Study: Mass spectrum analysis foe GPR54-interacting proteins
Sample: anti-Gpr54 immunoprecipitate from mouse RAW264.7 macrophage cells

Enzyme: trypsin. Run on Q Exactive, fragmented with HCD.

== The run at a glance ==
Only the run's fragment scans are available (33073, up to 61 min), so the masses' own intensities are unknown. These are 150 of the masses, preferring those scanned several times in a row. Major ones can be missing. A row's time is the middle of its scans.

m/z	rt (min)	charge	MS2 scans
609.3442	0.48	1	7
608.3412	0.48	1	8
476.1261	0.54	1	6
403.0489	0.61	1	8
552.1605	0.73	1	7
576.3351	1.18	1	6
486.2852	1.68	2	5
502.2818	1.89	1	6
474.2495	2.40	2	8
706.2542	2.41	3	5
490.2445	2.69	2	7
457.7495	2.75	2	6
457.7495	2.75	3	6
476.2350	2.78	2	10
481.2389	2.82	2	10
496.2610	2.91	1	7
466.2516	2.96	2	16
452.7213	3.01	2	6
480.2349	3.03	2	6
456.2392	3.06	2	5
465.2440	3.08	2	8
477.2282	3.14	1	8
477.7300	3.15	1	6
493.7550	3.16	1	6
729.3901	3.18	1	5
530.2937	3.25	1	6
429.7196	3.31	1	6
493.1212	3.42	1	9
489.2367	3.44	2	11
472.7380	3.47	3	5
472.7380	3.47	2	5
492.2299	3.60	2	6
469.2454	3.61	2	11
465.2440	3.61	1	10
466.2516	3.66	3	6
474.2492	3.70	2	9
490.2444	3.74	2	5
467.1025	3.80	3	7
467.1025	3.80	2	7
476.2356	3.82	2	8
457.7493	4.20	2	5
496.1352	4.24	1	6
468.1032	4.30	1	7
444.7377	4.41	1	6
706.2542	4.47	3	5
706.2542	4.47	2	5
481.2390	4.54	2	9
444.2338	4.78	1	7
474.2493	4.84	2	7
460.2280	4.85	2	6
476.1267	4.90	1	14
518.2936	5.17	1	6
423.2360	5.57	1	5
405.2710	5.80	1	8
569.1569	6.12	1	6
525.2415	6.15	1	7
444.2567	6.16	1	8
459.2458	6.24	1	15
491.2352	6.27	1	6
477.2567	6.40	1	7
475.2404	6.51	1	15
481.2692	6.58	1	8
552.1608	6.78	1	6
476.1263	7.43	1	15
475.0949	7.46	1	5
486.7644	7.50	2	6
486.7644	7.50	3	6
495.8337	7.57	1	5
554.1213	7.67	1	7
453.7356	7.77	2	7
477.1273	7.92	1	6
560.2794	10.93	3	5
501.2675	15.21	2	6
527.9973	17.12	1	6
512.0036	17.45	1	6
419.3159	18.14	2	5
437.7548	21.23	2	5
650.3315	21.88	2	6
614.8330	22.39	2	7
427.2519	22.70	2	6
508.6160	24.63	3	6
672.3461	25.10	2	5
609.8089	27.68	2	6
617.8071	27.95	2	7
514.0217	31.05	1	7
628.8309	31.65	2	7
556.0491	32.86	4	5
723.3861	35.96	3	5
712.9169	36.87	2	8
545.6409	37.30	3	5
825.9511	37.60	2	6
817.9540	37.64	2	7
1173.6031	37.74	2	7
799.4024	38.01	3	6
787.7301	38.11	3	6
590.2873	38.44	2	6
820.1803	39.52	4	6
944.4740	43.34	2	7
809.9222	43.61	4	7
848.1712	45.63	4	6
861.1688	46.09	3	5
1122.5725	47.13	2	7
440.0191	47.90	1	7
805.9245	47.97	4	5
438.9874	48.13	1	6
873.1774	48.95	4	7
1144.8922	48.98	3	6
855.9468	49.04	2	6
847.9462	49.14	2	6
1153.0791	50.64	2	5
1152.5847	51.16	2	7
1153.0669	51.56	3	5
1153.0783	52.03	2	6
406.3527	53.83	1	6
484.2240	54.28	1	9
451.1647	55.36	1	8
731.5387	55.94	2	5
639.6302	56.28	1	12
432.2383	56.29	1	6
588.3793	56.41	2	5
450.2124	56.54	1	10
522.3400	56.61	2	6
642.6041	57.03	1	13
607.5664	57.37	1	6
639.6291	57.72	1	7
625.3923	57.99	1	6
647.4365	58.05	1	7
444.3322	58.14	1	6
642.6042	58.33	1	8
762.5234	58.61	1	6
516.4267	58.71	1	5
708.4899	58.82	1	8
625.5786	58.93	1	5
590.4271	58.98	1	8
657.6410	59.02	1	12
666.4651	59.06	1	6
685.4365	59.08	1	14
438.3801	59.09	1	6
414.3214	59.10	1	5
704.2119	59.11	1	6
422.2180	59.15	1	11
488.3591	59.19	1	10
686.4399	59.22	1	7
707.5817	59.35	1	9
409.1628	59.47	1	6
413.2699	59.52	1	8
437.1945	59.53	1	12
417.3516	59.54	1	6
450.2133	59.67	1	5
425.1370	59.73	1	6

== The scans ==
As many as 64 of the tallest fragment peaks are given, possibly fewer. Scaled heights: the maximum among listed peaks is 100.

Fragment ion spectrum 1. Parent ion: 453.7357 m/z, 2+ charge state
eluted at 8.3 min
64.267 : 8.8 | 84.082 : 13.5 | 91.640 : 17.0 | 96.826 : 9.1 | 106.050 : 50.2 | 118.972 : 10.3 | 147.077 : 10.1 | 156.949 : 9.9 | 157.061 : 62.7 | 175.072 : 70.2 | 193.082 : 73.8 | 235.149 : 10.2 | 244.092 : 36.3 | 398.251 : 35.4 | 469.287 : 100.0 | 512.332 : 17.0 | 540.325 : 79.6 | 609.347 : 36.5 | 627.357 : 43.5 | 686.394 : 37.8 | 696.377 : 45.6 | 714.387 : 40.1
Hits:
1) RAAVAASSSS, 0.99
Protein: Large ribosomal subunit protein eL37 (Rpl37, Q9D823)
Annotation:
106.050: y1
193.082: y2
398.251: b4
469.287: b5
235.149: b5^2
540.325: b6
627.357: b7
714.387: b8
175.072: y2-H2O
609.347: b7-H2O
696.377: b8-H2O
512.332: a6
686.394: a8

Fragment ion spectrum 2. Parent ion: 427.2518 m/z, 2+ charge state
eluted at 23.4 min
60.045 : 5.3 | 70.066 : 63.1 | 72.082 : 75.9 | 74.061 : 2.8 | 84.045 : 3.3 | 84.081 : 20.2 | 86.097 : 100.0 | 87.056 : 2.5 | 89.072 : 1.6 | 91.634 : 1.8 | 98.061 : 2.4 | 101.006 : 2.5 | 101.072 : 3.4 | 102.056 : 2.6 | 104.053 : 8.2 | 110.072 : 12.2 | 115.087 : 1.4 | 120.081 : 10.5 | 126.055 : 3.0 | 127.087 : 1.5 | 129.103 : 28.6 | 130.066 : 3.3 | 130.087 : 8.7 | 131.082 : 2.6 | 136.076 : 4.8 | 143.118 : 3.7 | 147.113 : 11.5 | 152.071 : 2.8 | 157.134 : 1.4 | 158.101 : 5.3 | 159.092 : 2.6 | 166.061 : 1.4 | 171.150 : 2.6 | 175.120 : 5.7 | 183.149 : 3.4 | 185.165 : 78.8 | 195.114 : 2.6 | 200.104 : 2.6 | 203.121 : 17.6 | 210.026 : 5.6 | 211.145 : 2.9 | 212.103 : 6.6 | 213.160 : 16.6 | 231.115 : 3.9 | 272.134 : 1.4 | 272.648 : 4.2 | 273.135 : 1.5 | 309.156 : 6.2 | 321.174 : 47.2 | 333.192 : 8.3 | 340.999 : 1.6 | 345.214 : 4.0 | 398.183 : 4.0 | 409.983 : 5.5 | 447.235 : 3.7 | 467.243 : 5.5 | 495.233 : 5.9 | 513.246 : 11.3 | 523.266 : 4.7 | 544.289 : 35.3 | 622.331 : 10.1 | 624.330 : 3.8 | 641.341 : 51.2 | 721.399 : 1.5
Hits:
1) VLPPNWK, 0.95
Protein: Small ribosomal subunit protein uS15 (Rps13, P62301) (or a close relative)
Annotation:
147.113: y1
333.192: y2
447.235: y3
544.289: y4
272.648: y4^2
641.341: y5
321.174: y5^2
213.160: b2
129.103: y1-H2O
130.087: y1-NH3
185.165: a2
183.149: internal LP-CO
195.114: internal PP
211.145: internal LP
212.103: internal PN
309.156: internal PPN
398.183: internal PNW
495.233: internal PPNW
70.066: immonium P
72.082: immonium V
84.081: immonium K-NH3
86.097: immonium L/I
87.056: immonium N
159.092: immonium W

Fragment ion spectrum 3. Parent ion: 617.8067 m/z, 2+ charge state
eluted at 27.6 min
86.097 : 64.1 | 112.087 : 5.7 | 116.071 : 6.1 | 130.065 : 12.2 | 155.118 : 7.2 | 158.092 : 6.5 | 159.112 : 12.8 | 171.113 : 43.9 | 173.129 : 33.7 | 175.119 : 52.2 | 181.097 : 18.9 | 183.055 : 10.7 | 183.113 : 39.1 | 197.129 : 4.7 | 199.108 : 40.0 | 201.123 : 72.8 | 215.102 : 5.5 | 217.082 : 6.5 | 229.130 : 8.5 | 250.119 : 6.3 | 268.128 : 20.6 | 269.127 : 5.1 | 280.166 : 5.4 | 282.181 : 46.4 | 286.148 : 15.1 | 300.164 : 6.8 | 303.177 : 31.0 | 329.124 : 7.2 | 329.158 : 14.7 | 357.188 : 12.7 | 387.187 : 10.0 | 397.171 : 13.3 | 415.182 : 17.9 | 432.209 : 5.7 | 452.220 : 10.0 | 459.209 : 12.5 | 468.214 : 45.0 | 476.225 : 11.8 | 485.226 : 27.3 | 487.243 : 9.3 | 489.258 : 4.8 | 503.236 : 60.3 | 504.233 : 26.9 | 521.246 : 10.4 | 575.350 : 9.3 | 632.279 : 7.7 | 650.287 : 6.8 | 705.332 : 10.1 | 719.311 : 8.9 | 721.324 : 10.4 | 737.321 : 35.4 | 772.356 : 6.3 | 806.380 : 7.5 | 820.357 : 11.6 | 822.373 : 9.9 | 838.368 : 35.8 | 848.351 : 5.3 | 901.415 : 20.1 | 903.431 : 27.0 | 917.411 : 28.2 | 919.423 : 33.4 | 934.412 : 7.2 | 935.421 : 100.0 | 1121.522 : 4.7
Hits:
1) LSVPTSEW[+31.9898]QR, 0.90
Annotation:
175.119: y1
303.177: y2
521.246: y3
650.287: y4
737.321: y5
838.368: y6
935.421: y7
468.214: y7^2
1121.522: y9
201.123: b2
158.092: y1-NH3
286.148: y2-NH3
503.236: y3-H2O
632.279: y4-H2O
719.311: y5-H2O
820.357: y6-H2O
917.411: y7-H2O
459.209: y7-H2O^2
183.113: b2-H2O
282.181: b3-H2O
173.129: a2
171.113: internal PT-CO
181.097: internal PT-H2O
197.129: internal VP
199.108: internal PT
217.082: internal SE
415.182: internal PTSE
86.097: immonium L/I
112.087: immonium R-NH3

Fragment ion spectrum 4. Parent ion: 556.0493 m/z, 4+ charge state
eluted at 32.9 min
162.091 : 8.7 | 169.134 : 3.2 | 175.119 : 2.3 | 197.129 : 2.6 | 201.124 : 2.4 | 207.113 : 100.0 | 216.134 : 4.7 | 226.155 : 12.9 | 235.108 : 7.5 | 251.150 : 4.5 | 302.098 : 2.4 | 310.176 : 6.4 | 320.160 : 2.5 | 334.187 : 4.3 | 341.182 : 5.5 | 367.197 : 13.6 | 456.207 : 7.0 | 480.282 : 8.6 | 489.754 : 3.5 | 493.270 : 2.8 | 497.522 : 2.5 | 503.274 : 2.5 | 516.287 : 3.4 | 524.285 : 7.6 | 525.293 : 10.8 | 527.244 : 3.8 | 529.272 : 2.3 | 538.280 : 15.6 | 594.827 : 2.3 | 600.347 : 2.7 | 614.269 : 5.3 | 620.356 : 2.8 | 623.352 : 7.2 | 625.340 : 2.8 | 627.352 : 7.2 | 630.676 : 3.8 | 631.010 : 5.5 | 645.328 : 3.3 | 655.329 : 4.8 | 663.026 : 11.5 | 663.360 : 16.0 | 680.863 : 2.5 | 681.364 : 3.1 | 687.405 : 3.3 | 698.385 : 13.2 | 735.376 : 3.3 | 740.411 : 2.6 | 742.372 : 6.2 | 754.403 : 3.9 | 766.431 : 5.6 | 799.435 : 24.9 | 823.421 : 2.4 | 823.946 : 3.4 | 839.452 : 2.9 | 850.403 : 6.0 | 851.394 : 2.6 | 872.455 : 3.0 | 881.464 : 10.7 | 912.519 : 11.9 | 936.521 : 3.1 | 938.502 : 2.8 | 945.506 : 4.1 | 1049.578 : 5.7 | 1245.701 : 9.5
Hits:
1) SFPKDDASKPVHLTAFLGYK, 0.99
Protein: Large ribosomal subunit protein uL3 (Rpl3, P27659)
Annotation:
310.176: y2
367.197: y3
480.282: y4
627.352: y5
698.385: y6
799.435: y7
912.519: y8
1049.578: y9
525.293: y9^2
1245.701: y11
623.352: y11^2
687.405: y12^2
766.431: y14^2
823.946: y15^2
881.464: y16^2
945.506: y17^2
630.676: y17^3
663.026: y18^3
497.522: y18^4
235.108: b2
655.329: b12^2
681.364: y6-NH3
341.182: y6-NH3^2
516.287: y9-H2O^2
872.455: y16-H2O^2
207.113: a2
169.134: internal PV-CO
197.129: internal PV
216.134: internal SK
226.155: internal PK
251.150: internal HL
302.098: internal DDA
320.160: internal TAF
334.187: internal PVH
456.207: internal PKDD
527.244: internal PKDDA
631.010: y17^3+i
663.360: y18^3+i

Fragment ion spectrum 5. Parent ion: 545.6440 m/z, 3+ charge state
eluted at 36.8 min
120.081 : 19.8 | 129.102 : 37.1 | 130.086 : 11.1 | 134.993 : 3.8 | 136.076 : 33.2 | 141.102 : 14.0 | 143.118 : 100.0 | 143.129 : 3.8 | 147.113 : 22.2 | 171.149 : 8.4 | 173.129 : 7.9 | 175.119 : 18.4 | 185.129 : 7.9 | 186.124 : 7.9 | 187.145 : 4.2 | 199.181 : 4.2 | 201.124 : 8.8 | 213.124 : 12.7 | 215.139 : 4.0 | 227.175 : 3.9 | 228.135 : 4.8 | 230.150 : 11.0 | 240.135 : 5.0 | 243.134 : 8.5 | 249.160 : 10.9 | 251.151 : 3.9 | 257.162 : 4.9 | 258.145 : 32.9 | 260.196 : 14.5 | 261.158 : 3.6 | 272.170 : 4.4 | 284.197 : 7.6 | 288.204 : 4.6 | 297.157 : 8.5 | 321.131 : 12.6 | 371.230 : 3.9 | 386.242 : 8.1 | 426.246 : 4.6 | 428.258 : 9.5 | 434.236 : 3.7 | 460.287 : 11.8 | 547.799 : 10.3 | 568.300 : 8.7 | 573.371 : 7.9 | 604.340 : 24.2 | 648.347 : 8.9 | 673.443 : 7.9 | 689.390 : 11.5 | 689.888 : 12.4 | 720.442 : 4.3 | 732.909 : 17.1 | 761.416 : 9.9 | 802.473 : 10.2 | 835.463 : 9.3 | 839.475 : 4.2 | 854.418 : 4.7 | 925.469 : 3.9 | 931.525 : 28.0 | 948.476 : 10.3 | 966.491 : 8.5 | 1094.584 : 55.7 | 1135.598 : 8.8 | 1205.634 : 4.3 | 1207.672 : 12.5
Hits:
1) [+57.0215]-ISGLIYEETRGVLK, 0.65
2) something else, 0.35
Protein: Histone H4 (H4c1, P62806), if the peptide is right
Annotation:
147.113: y1
260.196: y2
673.443: y6
802.473: y7
931.525: y8
1094.584: y9
547.799: y9^2
1207.672: y10
604.340: y10^2
689.390: y12^2
732.909: y13^2
258.145: b2
428.258: b4
129.102: y1-H2O
130.086: y1-NH3
240.135: b2-H2O
297.157: b3-H2O
143.118: a1
230.150: a2
199.181: internal LI-CO
227.175: internal LI
284.197: internal GLI
371.230: internal SGLI
136.076: immonium Y
689.888: y12^2+i

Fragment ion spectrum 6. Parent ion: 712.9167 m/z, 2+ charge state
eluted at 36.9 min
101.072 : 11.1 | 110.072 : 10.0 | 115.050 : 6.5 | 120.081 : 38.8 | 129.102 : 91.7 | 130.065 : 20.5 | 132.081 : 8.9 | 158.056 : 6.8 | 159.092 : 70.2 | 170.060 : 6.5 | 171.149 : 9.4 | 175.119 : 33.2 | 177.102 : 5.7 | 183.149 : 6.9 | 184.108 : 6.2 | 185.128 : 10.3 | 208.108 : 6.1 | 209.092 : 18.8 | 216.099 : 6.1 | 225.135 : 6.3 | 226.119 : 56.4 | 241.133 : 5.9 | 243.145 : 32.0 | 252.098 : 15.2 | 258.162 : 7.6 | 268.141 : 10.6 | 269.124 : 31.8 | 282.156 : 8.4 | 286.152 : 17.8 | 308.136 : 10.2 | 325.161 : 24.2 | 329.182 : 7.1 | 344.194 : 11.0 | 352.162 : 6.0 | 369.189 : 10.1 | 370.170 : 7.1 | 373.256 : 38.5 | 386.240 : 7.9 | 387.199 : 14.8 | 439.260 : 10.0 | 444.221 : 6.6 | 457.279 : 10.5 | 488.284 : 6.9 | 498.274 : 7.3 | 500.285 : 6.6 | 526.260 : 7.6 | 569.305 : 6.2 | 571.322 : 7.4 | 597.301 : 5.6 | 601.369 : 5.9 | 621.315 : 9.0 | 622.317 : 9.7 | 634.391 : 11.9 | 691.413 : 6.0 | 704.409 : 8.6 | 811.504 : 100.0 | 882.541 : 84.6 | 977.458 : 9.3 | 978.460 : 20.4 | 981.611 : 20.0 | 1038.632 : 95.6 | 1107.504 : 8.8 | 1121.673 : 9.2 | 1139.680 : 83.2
Hits:
1) [+43.0058]-NKTGVAPIIDVVR, 0.85
2) something else, 0.15
Protein: Large ribosomal subunit protein uL15 (Rpl27a, P14115)
Annotation:
175.119: y1
373.256: y3
488.284: y4
601.369: y5
811.504: y7
882.541: y8
981.611: y9
1038.632: y10
1139.680: y11
634.391: y12^2
158.056: b1
286.152: b2
387.199: b3
444.221: b4
1121.673: y11-H2O
268.141: b2-H2O
269.124: b2-NH3
369.189: b3-H2O
370.170: b3-NH3
526.260: b5-NH3
597.301: b6-NH3
704.409: p-NH3^2
329.182: internal TGVA
386.240: internal KTGV

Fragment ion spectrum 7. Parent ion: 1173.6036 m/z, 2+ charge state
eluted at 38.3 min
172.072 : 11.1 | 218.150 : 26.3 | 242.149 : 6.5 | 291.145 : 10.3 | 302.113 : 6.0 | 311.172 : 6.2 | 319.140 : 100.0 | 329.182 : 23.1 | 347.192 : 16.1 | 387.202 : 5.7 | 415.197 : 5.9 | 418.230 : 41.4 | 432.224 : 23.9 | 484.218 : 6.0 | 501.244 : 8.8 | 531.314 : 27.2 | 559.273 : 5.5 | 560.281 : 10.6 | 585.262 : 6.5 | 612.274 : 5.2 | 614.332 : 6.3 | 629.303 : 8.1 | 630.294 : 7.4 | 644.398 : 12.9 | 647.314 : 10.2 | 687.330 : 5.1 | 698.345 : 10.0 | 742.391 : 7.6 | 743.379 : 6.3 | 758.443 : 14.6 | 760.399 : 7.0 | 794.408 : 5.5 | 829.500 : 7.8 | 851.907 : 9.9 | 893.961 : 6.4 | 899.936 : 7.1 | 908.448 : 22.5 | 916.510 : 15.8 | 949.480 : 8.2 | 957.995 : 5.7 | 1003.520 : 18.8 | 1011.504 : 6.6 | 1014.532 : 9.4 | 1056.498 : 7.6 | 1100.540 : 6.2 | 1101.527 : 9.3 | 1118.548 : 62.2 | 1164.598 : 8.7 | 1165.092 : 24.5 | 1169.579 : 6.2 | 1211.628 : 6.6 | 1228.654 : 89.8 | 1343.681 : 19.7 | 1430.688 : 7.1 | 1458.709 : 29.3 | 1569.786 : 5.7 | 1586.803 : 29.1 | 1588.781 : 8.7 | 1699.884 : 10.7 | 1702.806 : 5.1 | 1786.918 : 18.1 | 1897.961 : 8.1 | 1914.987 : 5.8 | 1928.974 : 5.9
Hits:
1) NGFIQSLKDDPSQSANLLAEAK, 0.99
Protein: Immunoglobulin G-binding protein A (spa, P38507, Staphylococcus aureus), a common contaminant
Annotation:
218.150: y2
347.192: y3
418.230: y4
531.314: y5
644.398: y6
758.443: y7
916.510: y9
1228.654: y12
1343.681: y13
1458.709: y14
1586.803: y15
1699.884: y16
1786.918: y17
893.961: y17^2
1914.987: y18
957.995: y18^2
1014.532: y19^2
172.072: b2
319.140: b3
432.224: b4
560.281: b5
647.314: b6
760.399: b7
1003.520: b9
1118.548: b10
1430.688: b13
1702.806: b16
851.907: b16^2
908.448: b17^2
1928.974: b18
1100.540: b21^2
329.182: y3-H2O
1211.628: y12-NH3
1569.786: y15-NH3
1897.961: y18-NH3
949.480: y18-NH3^2
302.113: b3-NH3
415.197: b4-NH3
629.303: b6-H2O
630.294: b6-NH3
742.391: b7-H2O
743.379: b7-NH3
1101.527: b10-NH3
899.936: b17-NH3^2
291.145: a3
1164.598: p-H2O^2
1165.092: p-NH3^2
242.149: internal IQ
585.262: internal PSQSAN

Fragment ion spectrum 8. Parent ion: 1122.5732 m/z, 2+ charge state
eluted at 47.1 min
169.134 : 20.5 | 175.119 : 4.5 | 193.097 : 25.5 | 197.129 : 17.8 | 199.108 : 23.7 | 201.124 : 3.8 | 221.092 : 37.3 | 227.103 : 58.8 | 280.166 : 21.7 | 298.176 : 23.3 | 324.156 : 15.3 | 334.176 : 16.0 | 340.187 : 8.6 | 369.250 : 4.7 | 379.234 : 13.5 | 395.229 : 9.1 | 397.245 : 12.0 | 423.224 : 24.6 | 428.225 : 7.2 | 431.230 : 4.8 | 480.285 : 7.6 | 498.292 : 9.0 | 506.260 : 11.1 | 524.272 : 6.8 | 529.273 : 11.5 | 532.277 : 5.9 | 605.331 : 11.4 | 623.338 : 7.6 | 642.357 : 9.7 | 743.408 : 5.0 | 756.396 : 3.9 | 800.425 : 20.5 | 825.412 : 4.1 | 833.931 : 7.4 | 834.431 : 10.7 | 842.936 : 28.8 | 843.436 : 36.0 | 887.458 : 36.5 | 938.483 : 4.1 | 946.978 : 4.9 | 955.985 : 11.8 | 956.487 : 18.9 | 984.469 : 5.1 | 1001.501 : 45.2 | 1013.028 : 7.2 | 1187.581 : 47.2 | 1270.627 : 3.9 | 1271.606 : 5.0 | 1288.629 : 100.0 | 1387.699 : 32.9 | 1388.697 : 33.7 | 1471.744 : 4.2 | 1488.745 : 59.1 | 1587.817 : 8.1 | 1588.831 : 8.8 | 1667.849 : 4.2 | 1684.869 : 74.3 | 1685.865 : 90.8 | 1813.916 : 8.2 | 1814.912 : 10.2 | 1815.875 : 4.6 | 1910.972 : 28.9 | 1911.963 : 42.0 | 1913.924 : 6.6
Hits:
1) GYLPEPVTVTWNSGTLTN[-17.0265]GVR, 0.70
2) something else, 0.30
Annotation:
175.119: y1
428.225: y4
529.273: y5
642.357: y6
743.408: y7
800.425: y8
887.458: y9
1001.501: y10
1187.581: y11
1288.629: y12
1387.699: y13
1488.745: y14
1587.817: y15
1684.869: y16
842.936: y16^2
1813.916: y17
1910.972: y18
955.985: y18^2
221.092: b2
334.176: b3
431.230: b4
756.396: b7
1913.924: b18
984.469: y10-NH3
1270.627: y12-H2O
1271.606: y12-NH3
1667.849: y16-NH3
833.931: y16-H2O^2
834.431: y16-NH3^2
946.978: y18-H2O^2
193.097: a2
169.134: internal PV-CO
197.129: internal PV
199.108: internal PE-CO
201.124: internal VT
227.103: internal PE
280.166: internal PVT-H2O
298.176: internal PVT
324.156: internal PEP
340.187: internal LPE
397.245: internal PVTV
423.224: internal PEPV
498.292: internal PVTVT
524.272: internal PEPVT
623.338: internal PEPVTV
843.436: y16^2+i
956.487: y18^2+i
1388.697: y13+i
1588.831: y15+i
1685.865: y16+i
1814.912: y17+i
1911.963: y18+i

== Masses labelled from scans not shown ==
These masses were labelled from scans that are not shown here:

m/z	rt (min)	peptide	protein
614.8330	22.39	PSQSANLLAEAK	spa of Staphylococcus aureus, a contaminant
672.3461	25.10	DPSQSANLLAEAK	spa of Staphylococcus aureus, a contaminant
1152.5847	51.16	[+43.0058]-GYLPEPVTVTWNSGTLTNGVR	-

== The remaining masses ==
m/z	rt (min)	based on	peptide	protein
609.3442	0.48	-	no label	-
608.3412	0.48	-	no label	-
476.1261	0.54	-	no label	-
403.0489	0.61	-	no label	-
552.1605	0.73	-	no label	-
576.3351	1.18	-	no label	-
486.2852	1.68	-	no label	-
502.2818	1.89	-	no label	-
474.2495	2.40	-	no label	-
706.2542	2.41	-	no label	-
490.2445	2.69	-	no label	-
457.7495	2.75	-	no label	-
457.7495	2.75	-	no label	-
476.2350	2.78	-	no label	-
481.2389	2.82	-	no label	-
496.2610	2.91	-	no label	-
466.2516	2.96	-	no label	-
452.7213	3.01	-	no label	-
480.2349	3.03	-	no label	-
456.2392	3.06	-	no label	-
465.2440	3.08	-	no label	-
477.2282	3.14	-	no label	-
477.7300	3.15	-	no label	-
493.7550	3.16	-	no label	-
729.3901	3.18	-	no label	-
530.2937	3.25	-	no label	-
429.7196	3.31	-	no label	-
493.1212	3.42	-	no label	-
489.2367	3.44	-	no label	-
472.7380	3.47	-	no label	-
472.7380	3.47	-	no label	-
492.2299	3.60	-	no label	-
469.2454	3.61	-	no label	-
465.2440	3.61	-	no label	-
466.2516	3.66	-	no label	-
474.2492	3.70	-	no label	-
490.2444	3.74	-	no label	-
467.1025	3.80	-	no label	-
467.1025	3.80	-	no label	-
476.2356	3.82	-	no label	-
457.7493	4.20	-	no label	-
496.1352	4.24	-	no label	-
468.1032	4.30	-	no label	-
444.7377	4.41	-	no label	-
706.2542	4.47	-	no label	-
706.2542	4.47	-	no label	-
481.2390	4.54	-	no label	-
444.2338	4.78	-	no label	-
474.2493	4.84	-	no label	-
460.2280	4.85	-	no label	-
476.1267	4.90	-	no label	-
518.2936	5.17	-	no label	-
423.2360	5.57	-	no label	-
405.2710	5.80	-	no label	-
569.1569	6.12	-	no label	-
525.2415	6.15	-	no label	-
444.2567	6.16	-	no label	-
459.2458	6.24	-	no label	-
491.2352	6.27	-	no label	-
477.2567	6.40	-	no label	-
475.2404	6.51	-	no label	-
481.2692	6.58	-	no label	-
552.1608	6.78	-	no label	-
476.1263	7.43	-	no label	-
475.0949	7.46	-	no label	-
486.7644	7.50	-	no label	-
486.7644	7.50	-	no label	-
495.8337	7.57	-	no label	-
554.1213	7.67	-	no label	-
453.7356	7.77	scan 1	RAAVAASSSS	Rpl37
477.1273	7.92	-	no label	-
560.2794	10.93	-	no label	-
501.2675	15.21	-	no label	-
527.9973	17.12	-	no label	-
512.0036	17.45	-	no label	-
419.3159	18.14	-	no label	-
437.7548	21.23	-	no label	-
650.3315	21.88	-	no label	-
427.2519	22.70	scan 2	VLPPNWK	Rps13 (or a close relative)
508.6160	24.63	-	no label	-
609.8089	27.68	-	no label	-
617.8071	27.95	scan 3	LSVPTSEW[+31.9898]QR	-
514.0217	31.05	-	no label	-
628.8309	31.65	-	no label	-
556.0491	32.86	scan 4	SFPKDDASKPVHLTAFLGYK	Rpl3
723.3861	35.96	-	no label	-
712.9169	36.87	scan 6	[+43.0058]-NKTGVAPIIDVVR	Rpl27a
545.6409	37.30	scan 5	[+57.0215]-ISGLIYEETRGVLK (uncertain)	H4c1, if the peptide is right
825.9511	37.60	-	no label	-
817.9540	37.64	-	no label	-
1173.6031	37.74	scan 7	NGFIQSLKDDPSQSANLLAEAK	spa of Staphylococcus aureus, a contaminant
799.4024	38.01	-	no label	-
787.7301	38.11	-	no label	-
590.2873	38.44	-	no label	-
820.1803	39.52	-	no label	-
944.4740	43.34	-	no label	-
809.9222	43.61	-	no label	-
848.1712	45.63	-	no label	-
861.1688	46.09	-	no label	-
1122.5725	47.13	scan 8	GYLPEPVTVTWNSGTLTN[-17.0265]GVR (uncertain)	-
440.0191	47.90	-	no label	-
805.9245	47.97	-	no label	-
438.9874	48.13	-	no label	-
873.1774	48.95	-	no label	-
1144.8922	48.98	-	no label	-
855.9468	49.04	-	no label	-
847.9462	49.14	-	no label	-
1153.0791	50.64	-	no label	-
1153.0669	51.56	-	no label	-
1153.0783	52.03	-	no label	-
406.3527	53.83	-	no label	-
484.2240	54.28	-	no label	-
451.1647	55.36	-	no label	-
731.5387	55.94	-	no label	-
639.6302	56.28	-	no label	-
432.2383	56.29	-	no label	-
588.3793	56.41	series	likely a PEG-type polymer or detergent, one of a series 44.026 Da apart in neutral mass	-
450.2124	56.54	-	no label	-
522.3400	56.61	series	likely a PEG-type polymer or detergent, one of a series 44.026 Da apart in neutral mass	-
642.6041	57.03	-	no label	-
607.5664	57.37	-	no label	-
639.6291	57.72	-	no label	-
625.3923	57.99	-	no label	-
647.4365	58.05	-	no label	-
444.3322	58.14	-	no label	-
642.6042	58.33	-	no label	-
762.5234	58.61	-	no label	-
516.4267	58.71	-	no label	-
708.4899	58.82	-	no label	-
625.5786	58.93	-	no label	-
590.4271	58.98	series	likely a PEG-type polymer or detergent, one of a series 44.026 Da apart in neutral mass	-
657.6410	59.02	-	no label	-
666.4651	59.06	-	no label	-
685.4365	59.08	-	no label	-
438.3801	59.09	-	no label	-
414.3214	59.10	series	likely a PEG-type polymer or detergent, one of a series 44.026 Da apart in neutral mass	-
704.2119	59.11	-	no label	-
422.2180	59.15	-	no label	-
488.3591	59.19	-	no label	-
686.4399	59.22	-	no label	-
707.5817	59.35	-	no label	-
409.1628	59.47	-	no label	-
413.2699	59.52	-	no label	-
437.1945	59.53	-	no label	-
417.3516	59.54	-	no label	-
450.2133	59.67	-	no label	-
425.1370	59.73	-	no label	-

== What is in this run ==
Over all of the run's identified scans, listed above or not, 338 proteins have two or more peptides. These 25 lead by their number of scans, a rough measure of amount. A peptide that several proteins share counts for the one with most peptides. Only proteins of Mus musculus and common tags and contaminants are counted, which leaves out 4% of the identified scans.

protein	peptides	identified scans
Immunoglobulin G-binding protein A (spa, P38507, Staphylococcus aureus), a common contaminant	28	171
Immunoglobulin G-binding protein G (spg, P06654, Streptococcus sp.), a common contaminant	12	114
Large ribosomal subunit protein uL4 (Rpl4, Q9D8E6)	32	103
Histone H4 (H4c1, P62806)	17	93
Large ribosomal subunit protein eL8 (Rpl7a, P12970)	19	84
Keratin, type II cytoskeletal 1 (KRT1, P04264, Homo sapiens), a common contaminant	29	75
Nucleolar RNA helicase 2 (Ddx21, Q9JIK5)	28	68
Small ribosomal subunit protein eS1 (Rps3a, P97351)	22	66
Large ribosomal subunit protein uL30 (Rpl7, P14148)	24	64
Large ribosomal subunit protein eL6 (Rpl6, P47911)	19	62
Large ribosomal subunit protein uL3 (Rpl3, P27659)	24	59
Small ribosomal subunit protein eS4 (Rps4x, P62702)	23	56
Heterogeneous nuclear ribonucleoprotein U (Hnrnpu, Q8VEK3)	22	54
Large ribosomal subunit protein eL13 (Rpl13, P47963)	15	49
Small ribosomal subunit protein eS8 (Rps8, P62242)	13	49
Large ribosomal subunit protein eL18 (Rpl18, P35980)	12	49
Histone H2A type 2-A (Hist2h2aa1, Q6GSS7) (or a close relative)	11	48
Small ribosomal subunit protein eS6 (Rps6, P62754)	16	47
Histone H2B type 1-C/E/G (H2bc4, Q6ZWY9) (or a close relative)	12	47
Small ribosomal subunit protein uS15 (Rps13, P62301)	19	46
Large ribosomal subunit protein eL20 (Rpl18a, P62717)	15	46
Small ribosomal subunit protein uS4 (Rps9, Q6ZWN5)	23	45
Large ribosomal subunit protein uL16 (Rpl10, Q6ZWV3)	15	45
Histone H1.2 (H1-2, P15864)	15	43
Large ribosomal subunit protein uL2 (Rpl8, P62918)	15	43